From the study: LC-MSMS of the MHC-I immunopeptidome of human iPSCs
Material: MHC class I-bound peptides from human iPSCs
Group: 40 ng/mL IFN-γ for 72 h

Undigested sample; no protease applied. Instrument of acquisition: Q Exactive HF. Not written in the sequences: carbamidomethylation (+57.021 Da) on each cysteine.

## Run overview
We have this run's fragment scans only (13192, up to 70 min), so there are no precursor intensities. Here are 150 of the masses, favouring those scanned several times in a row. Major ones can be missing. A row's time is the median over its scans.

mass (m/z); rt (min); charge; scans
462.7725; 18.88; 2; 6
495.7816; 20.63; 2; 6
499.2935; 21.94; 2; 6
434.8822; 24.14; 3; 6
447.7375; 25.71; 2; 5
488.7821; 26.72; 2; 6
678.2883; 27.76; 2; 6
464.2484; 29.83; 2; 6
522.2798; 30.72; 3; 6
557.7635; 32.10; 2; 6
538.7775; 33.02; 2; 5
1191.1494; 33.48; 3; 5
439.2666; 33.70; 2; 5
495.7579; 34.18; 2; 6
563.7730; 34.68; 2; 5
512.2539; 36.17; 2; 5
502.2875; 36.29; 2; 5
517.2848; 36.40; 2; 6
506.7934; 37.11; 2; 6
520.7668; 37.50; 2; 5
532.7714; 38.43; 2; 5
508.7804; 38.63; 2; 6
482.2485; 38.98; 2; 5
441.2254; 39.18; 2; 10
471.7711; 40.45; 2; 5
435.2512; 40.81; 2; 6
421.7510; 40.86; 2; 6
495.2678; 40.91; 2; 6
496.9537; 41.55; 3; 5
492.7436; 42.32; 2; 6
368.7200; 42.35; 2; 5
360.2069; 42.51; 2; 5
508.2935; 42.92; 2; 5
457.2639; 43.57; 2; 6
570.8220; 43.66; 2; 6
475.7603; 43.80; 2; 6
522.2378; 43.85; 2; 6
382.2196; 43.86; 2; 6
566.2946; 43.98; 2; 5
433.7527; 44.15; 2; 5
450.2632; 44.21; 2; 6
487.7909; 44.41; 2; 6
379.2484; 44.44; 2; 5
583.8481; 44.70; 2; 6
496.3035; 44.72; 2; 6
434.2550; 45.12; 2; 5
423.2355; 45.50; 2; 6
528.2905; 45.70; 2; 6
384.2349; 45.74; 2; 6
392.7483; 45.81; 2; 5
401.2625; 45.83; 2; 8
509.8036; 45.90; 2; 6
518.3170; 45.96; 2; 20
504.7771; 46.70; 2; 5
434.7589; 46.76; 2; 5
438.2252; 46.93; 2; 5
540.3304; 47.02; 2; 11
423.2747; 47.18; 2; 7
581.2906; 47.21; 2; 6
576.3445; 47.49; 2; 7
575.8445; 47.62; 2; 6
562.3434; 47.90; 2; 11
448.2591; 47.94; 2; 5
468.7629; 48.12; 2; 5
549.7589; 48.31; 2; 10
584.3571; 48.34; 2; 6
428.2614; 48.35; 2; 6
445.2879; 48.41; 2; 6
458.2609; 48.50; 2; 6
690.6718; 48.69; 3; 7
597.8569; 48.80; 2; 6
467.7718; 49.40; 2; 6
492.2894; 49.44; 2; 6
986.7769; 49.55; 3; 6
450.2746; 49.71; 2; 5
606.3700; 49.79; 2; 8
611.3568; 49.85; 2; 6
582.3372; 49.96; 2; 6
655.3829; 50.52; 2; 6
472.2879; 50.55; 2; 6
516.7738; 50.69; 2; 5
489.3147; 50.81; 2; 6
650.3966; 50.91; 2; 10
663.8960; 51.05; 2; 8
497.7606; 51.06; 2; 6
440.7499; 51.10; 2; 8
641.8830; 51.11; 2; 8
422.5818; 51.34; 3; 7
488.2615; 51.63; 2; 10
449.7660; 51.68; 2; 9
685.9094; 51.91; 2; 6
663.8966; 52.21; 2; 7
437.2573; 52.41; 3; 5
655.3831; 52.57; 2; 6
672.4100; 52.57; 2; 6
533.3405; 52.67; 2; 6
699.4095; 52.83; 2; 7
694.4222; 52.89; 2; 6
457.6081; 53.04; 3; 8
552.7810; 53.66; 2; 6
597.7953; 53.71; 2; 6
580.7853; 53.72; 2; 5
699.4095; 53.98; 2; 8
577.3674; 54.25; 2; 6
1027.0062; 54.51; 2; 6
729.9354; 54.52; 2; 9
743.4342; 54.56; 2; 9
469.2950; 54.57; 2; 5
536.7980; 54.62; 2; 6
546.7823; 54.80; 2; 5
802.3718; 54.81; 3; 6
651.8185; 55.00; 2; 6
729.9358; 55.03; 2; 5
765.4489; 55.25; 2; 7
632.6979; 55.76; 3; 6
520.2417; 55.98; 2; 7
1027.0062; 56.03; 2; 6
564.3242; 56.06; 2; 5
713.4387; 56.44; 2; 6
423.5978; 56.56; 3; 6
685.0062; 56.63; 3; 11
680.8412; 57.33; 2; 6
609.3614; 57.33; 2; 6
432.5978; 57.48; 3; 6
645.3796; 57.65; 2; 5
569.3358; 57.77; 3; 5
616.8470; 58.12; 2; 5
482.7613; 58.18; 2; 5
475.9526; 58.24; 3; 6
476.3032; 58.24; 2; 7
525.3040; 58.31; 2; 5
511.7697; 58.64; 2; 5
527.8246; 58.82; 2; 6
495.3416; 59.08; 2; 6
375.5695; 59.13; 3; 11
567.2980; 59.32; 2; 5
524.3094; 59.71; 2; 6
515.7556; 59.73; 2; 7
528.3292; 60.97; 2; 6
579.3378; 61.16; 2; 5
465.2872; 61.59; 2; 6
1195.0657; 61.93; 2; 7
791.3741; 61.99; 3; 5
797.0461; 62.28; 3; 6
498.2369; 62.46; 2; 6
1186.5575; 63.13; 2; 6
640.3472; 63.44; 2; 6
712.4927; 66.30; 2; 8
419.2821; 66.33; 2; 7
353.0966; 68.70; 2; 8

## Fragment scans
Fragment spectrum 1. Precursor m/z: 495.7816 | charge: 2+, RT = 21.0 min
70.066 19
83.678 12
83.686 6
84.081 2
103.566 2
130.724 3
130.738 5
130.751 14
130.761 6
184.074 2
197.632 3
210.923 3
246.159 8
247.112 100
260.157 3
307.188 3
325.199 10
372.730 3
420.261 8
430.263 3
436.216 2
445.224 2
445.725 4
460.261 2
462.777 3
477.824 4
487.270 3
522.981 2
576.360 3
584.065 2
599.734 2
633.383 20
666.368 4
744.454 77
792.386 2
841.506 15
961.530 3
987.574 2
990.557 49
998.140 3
Ion assignments: 247.112 -> y2 +PM | 666.368 -> y6 | 460.261 -> y8 2+ +PR | 325.199 -> b3 +APR | 260.157 -> b5 2+ +PP | 744.454 -> b7 +PK | 372.730 -> b7 2+ | 841.506 -> b8 +P | 307.188 -> b3-H2O | 487.270 -> parent-NH3 2+ | 990.557 -> parent | 420.261 -> internal PPPK | 70.066 -> P immonium | 84.081 -> K-NH3 immonium
Match: APRPPPKPM (secure)

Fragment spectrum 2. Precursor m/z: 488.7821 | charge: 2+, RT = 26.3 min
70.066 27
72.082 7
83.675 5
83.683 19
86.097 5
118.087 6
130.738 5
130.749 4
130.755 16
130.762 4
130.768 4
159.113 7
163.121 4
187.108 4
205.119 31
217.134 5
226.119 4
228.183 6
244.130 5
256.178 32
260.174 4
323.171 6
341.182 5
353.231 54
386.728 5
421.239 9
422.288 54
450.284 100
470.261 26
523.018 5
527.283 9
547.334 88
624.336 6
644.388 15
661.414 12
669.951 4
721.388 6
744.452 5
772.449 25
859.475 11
Ion assignments: 118.087 -> y1 +V | 205.119 -> y2 +S | 527.283 -> y5 +PPQ | 624.336 -> y6 +P | 721.388 -> y7 +P | 256.178 -> b2 +RV | 353.231 -> b3 +P | 450.284 -> b4 +P | 547.334 -> b5 +P | 644.388 -> b6 +P | 772.449 -> b7 +Q | 386.728 -> b7 2+ | 859.475 -> b8 +S | 187.108 -> y2-H2O | 217.134 -> b4-NH3 2+ | 421.239 -> b8-H2O 2+ | 228.183 -> a2 | 422.288 -> a4 | 744.452 -> a7 | 226.119 -> internal PQ | 323.171 -> internal PPQ | 70.066 -> P immonium | 72.082 -> V immonium
Match: RVPPPPQSV (secure)

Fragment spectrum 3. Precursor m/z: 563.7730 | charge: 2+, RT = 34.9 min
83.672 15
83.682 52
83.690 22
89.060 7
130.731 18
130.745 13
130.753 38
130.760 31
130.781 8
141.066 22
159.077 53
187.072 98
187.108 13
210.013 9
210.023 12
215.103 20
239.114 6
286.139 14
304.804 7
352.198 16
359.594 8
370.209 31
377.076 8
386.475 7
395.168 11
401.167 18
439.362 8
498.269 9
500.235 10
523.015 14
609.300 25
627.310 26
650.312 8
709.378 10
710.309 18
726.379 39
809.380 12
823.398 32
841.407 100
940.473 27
Ion assignments: 370.209 -> y3 +HTL | 498.269 -> y4 +Q | 627.310 -> y5 +E | 726.379 -> y6 +V | 841.407 -> y7 +D | 940.473 -> y8 +V | 187.072 -> b2 +GE | 286.139 -> b3 +V | 401.167 -> b4 +D | 500.235 -> b5 +V | 352.198 -> y3-H2O | 609.300 -> y5-H2O | 823.398 -> y7-H2O | 159.077 -> a2 | 187.108 -> internal VD-CO | 215.103 -> internal VD | 239.114 -> internal HT | 395.168 -> internal EQH
Match: GEVDVEQHTL (secure)

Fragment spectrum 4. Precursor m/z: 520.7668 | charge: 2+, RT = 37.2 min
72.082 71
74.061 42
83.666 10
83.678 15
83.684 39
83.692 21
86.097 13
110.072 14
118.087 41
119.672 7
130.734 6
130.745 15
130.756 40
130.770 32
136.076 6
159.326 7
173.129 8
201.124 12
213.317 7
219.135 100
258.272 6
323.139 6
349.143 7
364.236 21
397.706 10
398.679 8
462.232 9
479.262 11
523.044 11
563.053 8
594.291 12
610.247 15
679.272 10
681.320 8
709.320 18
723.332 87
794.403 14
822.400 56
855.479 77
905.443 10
Ion assignments: 118.087 -> y1 +V | 219.135 -> y2 +T | 364.236 -> b3 +ILH | 479.262 -> b4 +D | 594.291 -> b5 +D | 723.332 -> b6 +E | 822.400 -> b7 +V | 462.232 -> b8 2+ +T | 201.124 -> y2-H2O | 398.679 -> y7-H2O 2+ | 905.443 -> b8-H2O | 794.403 -> a7 | 72.082 -> V immonium | 74.061 -> T immonium | 86.097 -> L/I immonium | 110.072 -> H immonium
Match: ILHDDEVTV (secure)

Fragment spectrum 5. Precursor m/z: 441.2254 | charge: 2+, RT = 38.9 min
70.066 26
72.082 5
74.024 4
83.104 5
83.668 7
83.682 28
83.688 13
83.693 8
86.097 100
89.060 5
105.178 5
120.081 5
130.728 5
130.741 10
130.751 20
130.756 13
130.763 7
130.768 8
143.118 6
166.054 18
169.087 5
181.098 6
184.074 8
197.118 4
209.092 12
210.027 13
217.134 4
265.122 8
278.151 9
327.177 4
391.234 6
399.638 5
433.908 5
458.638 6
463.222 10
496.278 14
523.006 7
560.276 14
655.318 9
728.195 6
Ion assignments: 166.054 -> y1 +M[Oxidation] | 265.122 -> y2 +V | 463.222 -> y4 +PT | 560.276 -> y5 +P | 209.092 -> b2 +[Gln->pyro-Glu]-QP | 496.278 -> y5-CH4SO | 181.098 -> a2 | 70.066 -> P immonium | 72.082 -> V immonium | 86.097 -> L/I immonium
Match: [Gln->pyro-Glu]-QPLPPTVM[Oxidation] (secure)

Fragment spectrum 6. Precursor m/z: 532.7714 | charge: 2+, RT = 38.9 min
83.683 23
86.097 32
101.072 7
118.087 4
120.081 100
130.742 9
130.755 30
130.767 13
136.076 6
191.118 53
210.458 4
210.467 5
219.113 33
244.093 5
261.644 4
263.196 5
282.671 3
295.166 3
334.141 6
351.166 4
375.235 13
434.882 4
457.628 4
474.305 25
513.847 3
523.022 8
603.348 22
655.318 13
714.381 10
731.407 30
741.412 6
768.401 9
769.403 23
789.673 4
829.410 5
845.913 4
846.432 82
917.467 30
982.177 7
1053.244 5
Ion assignments: 375.235 -> y3 +RSL | 474.305 -> y4 +V | 603.348 -> y5 +E | 731.407 -> y6 +Q | 846.432 -> y7 +D | 917.467 -> y8 +A | 219.113 -> b2 +FA | 334.141 -> b3 +D | 714.381 -> y6-NH3 | 829.410 -> y7-NH3 | 191.118 -> a2 | 244.093 -> internal DQ | 86.097 -> L/I immonium | 101.072 -> Q immonium | 120.081 -> F immonium
Match: FADQEVRSL (secure)

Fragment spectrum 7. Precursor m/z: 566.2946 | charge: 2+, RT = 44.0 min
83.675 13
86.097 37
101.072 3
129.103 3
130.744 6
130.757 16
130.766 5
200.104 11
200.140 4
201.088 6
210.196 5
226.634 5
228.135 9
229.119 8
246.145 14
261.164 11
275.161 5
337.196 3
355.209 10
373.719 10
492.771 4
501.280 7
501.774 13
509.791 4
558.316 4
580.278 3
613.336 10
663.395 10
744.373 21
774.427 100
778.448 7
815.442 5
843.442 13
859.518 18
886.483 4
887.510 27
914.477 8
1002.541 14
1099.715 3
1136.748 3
Ion assignments: 246.145 -> y2 +NL | 774.427 -> y6 | 887.510 -> y7 +I | 1002.541 -> y8 +D | 501.774 -> y8 2+ | 613.336 -> b5 | 228.135 -> y2-H2O | 229.119 -> y2-NH3 | 492.771 -> y8-H2O 2+ | 86.097 -> L/I immonium
Match: EDIVRCLNL (probable)

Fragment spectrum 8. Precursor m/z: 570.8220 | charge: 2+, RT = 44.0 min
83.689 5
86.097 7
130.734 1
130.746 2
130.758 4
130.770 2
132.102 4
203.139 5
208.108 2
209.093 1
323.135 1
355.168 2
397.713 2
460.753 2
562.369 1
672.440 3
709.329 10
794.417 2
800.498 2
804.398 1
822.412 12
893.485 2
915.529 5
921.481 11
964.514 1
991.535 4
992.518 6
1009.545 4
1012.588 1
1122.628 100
Ion assignments: 132.102 -> y1 +L | 203.139 -> y2 +A | 672.440 -> y6 | 800.498 -> y7 +Q | 915.529 -> y8 +D | 1012.588 -> y9 +P | 1009.545 -> b9 | 208.108 -> b2-H2O | 209.093 -> b2-NH3 | 323.135 -> b3-H2O | 709.329 -> b6-NH3 | 355.168 -> b6-NH3 2+ | 822.412 -> b7-NH3 | 921.481 -> b8-NH3 | 460.753 -> b8-H2O 2+ | 991.535 -> b9-H2O | 992.518 -> b9-NH3 | 86.097 -> L/I immonium
Match: QPDQTRIVAL (secure)

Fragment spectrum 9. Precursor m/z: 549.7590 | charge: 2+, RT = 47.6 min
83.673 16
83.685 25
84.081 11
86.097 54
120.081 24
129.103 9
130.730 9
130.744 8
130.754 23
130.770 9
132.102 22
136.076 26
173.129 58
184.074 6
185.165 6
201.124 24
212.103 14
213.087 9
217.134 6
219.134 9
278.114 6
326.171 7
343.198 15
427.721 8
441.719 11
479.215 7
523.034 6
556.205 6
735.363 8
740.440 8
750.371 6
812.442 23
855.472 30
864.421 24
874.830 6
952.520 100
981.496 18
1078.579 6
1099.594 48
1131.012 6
Ion assignments: 132.102 -> y1 +L | 343.198 -> y3 +PN | 201.124 -> b2 +SL | 479.215 -> b4 +YD | 326.171 -> y3-NH3 | 173.129 -> a2 | 556.205 -> internal YDYN | 86.097 -> L/I immonium | 136.076 -> Y immonium
Match: SLYDYNPNL (secure)

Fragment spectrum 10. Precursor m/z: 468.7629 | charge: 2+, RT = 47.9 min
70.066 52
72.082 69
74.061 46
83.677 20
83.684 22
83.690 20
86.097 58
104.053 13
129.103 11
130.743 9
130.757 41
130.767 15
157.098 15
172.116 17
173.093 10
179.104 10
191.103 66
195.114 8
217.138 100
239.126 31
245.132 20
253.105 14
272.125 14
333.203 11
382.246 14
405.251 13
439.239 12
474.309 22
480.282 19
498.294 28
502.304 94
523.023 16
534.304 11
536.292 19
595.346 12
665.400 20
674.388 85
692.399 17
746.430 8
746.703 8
Ion assignments: 191.103 -> y2 +TA | 498.294 -> y5 +PPL | 595.346 -> y6 +P | 692.399 -> y7 +P | 245.132 -> b2 +ML | 439.239 -> b4 +PP | 536.292 -> b5 +P | 746.430 -> b7 +PL | 173.093 -> y2-H2O | 480.282 -> y5-H2O | 674.388 -> y7-H2O | 217.138 -> a2 | 195.114 -> internal PP | 405.251 -> internal LPPP | 502.304 -> internal PPPPL | 70.066 -> P immonium | 74.061 -> T immonium | 86.097 -> L/I immonium | 104.053 -> M immonium
Match: MLPPPPLTA (secure)

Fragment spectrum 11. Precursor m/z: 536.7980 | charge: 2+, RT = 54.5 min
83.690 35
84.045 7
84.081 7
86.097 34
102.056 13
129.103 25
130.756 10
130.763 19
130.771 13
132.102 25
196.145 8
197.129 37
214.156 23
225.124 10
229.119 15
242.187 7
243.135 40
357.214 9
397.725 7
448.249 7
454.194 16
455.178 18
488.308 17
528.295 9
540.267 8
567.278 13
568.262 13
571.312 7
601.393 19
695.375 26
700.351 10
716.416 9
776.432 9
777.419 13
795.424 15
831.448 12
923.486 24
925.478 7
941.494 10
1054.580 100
Ion assignments: 132.102 -> y1 +L | 488.308 -> y4 +KVE | 601.393 -> y5 +L | 716.416 -> y6 +D | 831.448 -> y7 +D | 941.494 -> b8 | 243.135 -> y2-H2O | 225.124 -> b2-NH3 | 454.194 -> b4-H2O | 455.178 -> b4-NH3 | 567.278 -> b5-H2O | 568.262 -> b5-NH3 | 695.375 -> b6-H2O | 795.424 -> b7-NH3 | 397.725 -> b7-H2O 2+ | 923.486 -> b8-H2O | 214.156 -> a2 | 229.119 -> internal LD | 242.187 -> internal LK | 357.214 -> internal DLK | 84.045 -> E-H2O immonium | 84.081 -> K-NH3 immonium | 86.097 -> L/I immonium | 102.056 -> E immonium
Match: QLDDLKVEL (secure)

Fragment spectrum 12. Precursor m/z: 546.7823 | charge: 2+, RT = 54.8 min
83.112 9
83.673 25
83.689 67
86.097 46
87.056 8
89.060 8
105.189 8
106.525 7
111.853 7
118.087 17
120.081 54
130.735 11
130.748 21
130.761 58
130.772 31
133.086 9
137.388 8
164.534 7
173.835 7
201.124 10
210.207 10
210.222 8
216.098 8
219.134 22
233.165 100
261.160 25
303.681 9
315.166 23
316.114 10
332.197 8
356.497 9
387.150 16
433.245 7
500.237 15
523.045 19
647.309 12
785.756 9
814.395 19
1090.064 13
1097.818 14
Ion assignments: 118.087 -> y1 +V | 219.134 -> y2 +T | 261.160 -> b2 +FL | 332.197 -> b3 +A | 647.309 -> b6 +EDA | 201.124 -> y2-H2O | 315.166 -> y3-H2O | 814.395 -> y8-H2O | 233.165 -> a2 | 216.098 -> internal NT | 316.114 -> internal AED | 387.150 -> internal AEDA | 86.097 -> L/I immonium | 87.056 -> N immonium | 120.081 -> F immonium
Match: FLAEDALNTV (secure)

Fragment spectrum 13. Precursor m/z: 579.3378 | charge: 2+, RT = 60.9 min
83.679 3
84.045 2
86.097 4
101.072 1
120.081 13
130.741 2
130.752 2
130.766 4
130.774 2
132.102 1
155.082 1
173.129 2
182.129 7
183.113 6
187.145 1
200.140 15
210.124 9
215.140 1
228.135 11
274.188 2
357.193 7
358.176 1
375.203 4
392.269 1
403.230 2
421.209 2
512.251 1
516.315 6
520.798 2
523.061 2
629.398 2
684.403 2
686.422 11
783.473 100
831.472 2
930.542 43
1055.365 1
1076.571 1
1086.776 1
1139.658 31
Ion assignments: 274.188 -> y2 +RV | 403.230 -> y3 +E | 516.315 -> y4 +L | 629.398 -> y5 +L | 686.422 -> y6 +G | 783.473 -> y7 +P | 930.542 -> y8 +F | 228.135 -> b2 +QV | 375.203 -> b3 +F | 520.798 -> b9 2+ | 210.124 -> b2-H2O | 357.193 -> b3-H2O | 358.176 -> b3-NH3 | 512.251 -> b5-NH3 | 101.072 -> a1 | 200.140 -> a2 | 155.082 -> internal PG | 84.045 -> E-H2O immonium | 86.097 -> L/I immonium | 120.081 -> F immonium
Match: QVFPGLLERV (secure)

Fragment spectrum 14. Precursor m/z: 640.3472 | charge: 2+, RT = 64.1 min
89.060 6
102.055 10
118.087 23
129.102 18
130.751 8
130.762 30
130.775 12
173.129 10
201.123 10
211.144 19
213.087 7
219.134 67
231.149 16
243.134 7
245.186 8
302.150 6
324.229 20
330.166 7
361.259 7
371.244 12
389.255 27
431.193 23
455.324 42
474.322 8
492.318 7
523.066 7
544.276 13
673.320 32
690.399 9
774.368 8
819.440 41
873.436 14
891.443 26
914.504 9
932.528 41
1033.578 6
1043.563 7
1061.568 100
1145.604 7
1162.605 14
Ion assignments: 118.087 -> y1 +V | 219.134 -> y2 +T | 891.443 -> y8 | 389.255 -> b3 +KLF | 690.399 -> b6 +PGF | 819.440 -> b7 +E | 932.528 -> b8 +I | 1061.568 -> b9 +E | 1162.605 -> b10 +T | 201.123 -> y2-H2O | 330.166 -> y3-H2O | 873.436 -> y8-H2O | 371.244 -> b3-H2O | 1043.563 -> b9-H2O | 361.259 -> a3 | 1033.578 -> a9 | 243.134 -> internal EI | 302.150 -> internal FPG | 431.193 -> internal PGFE | 544.276 -> internal PGFEI | 673.320 -> internal PGFEIE | 102.055 -> E immonium
Match: KLFPGFEIETV (probable)

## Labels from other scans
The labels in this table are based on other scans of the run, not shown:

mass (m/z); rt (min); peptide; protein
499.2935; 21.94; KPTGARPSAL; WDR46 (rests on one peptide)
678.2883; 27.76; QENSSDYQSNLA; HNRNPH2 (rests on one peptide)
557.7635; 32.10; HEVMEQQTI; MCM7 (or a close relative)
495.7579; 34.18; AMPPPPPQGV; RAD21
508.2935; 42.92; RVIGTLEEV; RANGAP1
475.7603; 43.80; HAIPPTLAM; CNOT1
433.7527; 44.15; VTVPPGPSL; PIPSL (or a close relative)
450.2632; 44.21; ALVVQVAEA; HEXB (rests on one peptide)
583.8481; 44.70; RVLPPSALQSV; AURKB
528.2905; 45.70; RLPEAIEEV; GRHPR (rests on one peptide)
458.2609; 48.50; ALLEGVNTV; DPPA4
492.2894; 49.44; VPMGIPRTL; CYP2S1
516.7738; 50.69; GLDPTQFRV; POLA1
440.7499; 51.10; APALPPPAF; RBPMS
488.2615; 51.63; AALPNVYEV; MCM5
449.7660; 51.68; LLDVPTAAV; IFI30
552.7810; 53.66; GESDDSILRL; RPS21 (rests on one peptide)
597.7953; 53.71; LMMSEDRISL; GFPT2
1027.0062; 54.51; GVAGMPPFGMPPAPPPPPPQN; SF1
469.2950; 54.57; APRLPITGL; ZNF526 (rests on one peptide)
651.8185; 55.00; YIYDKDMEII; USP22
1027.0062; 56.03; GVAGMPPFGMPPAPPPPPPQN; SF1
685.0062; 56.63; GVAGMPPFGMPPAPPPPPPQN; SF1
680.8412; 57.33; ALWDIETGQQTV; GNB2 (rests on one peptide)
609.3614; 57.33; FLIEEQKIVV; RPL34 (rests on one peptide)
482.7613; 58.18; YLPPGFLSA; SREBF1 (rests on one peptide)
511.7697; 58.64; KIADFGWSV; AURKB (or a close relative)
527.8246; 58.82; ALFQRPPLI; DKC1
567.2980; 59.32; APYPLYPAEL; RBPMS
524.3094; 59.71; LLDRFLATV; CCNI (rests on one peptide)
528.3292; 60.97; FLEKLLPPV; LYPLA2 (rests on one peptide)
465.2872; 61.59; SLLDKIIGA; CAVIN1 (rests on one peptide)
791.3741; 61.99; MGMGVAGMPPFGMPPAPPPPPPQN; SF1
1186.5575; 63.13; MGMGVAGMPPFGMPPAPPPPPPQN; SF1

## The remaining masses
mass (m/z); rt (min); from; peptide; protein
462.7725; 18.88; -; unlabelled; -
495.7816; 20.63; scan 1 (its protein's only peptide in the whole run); APRPPPKPM; RPS26P11 (or a close relative) (rests on one peptide)
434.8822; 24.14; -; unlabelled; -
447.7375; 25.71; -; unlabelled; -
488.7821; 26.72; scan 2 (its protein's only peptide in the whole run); RVPPPPQSV; SHC1 (rests on one peptide)
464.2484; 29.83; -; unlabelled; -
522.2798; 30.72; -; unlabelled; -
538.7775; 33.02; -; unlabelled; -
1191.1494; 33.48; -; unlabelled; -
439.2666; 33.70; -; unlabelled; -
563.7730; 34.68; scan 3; GEVDVEQHTL; CCNB1 (or a close relative)
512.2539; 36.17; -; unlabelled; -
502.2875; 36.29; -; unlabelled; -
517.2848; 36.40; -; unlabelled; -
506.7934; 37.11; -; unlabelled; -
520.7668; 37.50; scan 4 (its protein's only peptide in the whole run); ILHDDEVTV; RPLP1 (rests on one peptide)
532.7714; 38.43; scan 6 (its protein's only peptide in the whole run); FADQEVRSL; PIK3C2A (rests on one peptide)
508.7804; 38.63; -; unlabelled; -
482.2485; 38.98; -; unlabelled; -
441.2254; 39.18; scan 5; [Gln->pyro-Glu]-QPLPPTVM[Oxidation]; CSN2 of Bos taurus, a contaminant
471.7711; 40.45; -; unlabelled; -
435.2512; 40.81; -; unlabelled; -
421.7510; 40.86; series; likely an ethoxylated polymer, in a series with steps of C2H4O; -
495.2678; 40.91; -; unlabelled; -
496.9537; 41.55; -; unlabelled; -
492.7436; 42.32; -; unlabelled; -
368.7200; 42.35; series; likely an ethoxylated polymer, in a series with steps of C2H4O; -
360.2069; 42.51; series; likely an ethoxylated polymer, in a series with steps of C2H4O; -
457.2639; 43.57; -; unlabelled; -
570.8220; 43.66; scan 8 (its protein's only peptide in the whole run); QPDQTRIVAL; FBL (rests on one peptide)
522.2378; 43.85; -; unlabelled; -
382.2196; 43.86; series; likely an ethoxylated polymer, in a series with steps of C2H4O; -
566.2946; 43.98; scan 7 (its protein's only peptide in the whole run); EDIVRCLNL; WRN (rests on one peptide)
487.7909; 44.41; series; likely an ethoxylated polymer, in a series with steps of C2H4O; -
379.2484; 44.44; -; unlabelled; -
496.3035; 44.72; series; likely an ethoxylated polymer, in a series with steps of C2H4O; -
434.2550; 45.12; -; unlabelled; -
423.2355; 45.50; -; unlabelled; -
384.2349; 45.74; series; likely an ethoxylated polymer, in a series with steps of C2H4O; -
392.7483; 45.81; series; likely an ethoxylated polymer, in a series with steps of C2H4O; -
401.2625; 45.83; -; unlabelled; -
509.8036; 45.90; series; likely an ethoxylated polymer, in a series with steps of C2H4O; -
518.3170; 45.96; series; likely an ethoxylated polymer, in a series with steps of C2H4O; -
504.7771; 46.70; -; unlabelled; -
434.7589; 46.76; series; likely an ethoxylated polymer, in a series with steps of C2H4O; -
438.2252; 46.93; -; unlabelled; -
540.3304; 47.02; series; likely an ethoxylated polymer, in a series with steps of C2H4O; -
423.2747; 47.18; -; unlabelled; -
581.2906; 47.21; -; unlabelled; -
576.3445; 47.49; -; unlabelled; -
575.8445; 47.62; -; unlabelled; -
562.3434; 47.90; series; likely an ethoxylated polymer, in a series with steps of C2H4O; -
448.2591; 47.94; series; likely an ethoxylated polymer, in a series with steps of C2H4O; -
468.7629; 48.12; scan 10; MLPPPPLTA; LIG1
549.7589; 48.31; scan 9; SLYDYNPNL; EIF3CL (or a close relative)
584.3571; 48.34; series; likely an ethoxylated polymer, in a series with steps of C2H4O; -
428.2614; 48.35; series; likely an ethoxylated polymer, in a series with steps of C2H4O; -
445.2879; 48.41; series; likely an ethoxylated polymer, in a series with steps of C2H4O; -
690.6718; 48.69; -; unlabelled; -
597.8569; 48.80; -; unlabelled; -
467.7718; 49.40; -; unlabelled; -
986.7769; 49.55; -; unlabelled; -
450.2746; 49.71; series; likely an ethoxylated polymer, in a series with steps of C2H4O; -
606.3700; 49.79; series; likely an ethoxylated polymer, in a series with steps of C2H4O; -
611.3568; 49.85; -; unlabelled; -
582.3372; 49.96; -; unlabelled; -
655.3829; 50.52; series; likely an ethoxylated polymer, in a series with steps of C2H4O; -
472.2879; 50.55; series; likely an ethoxylated polymer, in a series with steps of C2H4O; -
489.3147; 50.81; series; likely an ethoxylated polymer, in a series with steps of C2H4O; -
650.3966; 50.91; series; likely an ethoxylated polymer, in a series with steps of C2H4O; -
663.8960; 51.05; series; likely an ethoxylated polymer, in a series with steps of C2H4O; -
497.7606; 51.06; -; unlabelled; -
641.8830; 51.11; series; likely an ethoxylated polymer, in a series with steps of C2H4O; -
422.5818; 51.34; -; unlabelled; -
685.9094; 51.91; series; likely an ethoxylated polymer, in a series with steps of C2H4O; -
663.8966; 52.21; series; likely an ethoxylated polymer, in a series with steps of C2H4O; -
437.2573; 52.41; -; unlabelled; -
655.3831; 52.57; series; likely an ethoxylated polymer, in a series with steps of C2H4O; -
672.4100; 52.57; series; likely an ethoxylated polymer, in a series with steps of C2H4O; -
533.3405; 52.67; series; likely an ethoxylated polymer, in a series with steps of C2H4O; -
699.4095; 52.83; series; likely an ethoxylated polymer, in a series with steps of C2H4O; -
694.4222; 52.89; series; likely an ethoxylated polymer, in a series with steps of C2H4O; -
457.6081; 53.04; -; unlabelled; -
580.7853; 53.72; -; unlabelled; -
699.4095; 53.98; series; likely an ethoxylated polymer, in a series with steps of C2H4O; -
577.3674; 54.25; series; likely an ethoxylated polymer, in a series with steps of C2H4O; -
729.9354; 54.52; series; likely an ethoxylated polymer, in a series with steps of C2H4O; -
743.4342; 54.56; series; likely an ethoxylated polymer, in a series with steps of C2H4O; -
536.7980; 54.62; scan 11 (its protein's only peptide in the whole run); QLDDLKVEL; RPL35 (rests on one peptide)
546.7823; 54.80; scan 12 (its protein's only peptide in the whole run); FLAEDALNTV; DDR1 (rests on one peptide)
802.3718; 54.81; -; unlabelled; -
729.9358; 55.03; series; likely an ethoxylated polymer, in a series with steps of C2H4O; -
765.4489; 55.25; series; likely an ethoxylated polymer, in a series with steps of C2H4O; -
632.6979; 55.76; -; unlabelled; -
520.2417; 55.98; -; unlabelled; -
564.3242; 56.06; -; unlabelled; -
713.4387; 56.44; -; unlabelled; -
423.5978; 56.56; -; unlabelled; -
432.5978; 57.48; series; likely an ethoxylated polymer, in a series with steps of C2H4O; -
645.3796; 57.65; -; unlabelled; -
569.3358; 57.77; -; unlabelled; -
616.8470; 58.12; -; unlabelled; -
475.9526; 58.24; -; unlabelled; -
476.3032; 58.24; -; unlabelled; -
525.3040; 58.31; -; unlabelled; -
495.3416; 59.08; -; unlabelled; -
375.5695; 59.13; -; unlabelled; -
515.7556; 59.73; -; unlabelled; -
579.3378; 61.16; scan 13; QVFPGLLERV; ATXN10
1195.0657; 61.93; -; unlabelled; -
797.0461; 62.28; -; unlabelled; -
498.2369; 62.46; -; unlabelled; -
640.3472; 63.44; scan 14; KLFPGFEIETV; ASNS
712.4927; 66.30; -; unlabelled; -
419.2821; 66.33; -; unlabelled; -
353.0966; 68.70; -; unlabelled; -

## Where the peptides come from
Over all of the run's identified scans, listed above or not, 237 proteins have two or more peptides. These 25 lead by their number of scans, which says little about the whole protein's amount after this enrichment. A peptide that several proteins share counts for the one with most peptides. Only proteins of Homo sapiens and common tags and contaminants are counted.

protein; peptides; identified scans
Splicing factor 1 (SF1, Q15637); 6; 118
Beta-casein (CSN2, P02666, Bos taurus), a common contaminant; 12; 23
HLA class I histocompatibility antigen, B alpha chain (HLA-B, P01889); 6; 20
Vimentin (VIM, P08670); 8; 19
Aurora kinase B (AURKB, Q96GD4); 2; 19
Putative PIP5K1A and PSMD4-like protein (PIPSL, A2A3N6) (or a close relative); 5; 18
CCR4-NOT transcription complex subunit 1 (CNOT1, A5YKK6); 3; 17
Heat shock protein HSP 90-beta (HSP90AB1, P08238); 6; 16
Keratin, type I cytoskeletal 18 (KRT18, P05783); 7; 15
LINE-1 type transposase domain-containing protein 1 (L1TD1, Q5T7N2); 7; 15
Nuclear pore complex protein Nup160 (NUP160, Q12769); 6; 15
DNA mismatch repair protein Msh2 (MSH2, P43246); 5; 15
Proteasome activator complex subunit 3 (PSME3, P61289); 3; 14
RNA-binding protein with multiple splicing (RBPMS, Q93062); 3; 14
Large ribosomal subunit protein uL1 (RPL10A, P62906); 4; 13
Eukaryotic translation initiation factor 3 subunit E (EIF3E, P60228); 4; 13
Double-strand-break repair protein rad21 homolog (RAD21, O60216); 3; 13
DNA damage-binding protein 1 (DDB1, Q16531); 6; 12
Kinesin-like protein KIF1A (KIF1A, Q12756); 6; 12
Eukaryotic translation initiation factor 3 subunit C-like protein (EIF3CL, B5ME19) (or a close relative); 4; 12
Small ribosomal subunit protein eS17 (RPS17, P08708); 2; 12
Catenin beta-1 (CTNNB1, P35222); 5; 11
ATP-dependent RNA helicase DDX1 (DDX1, Q92499); 4; 11
G2/mitotic-specific cyclin-B1 (CCNB1, P14635); 4; 11
Elongation factor 2 (EEF2, P13639); 4; 11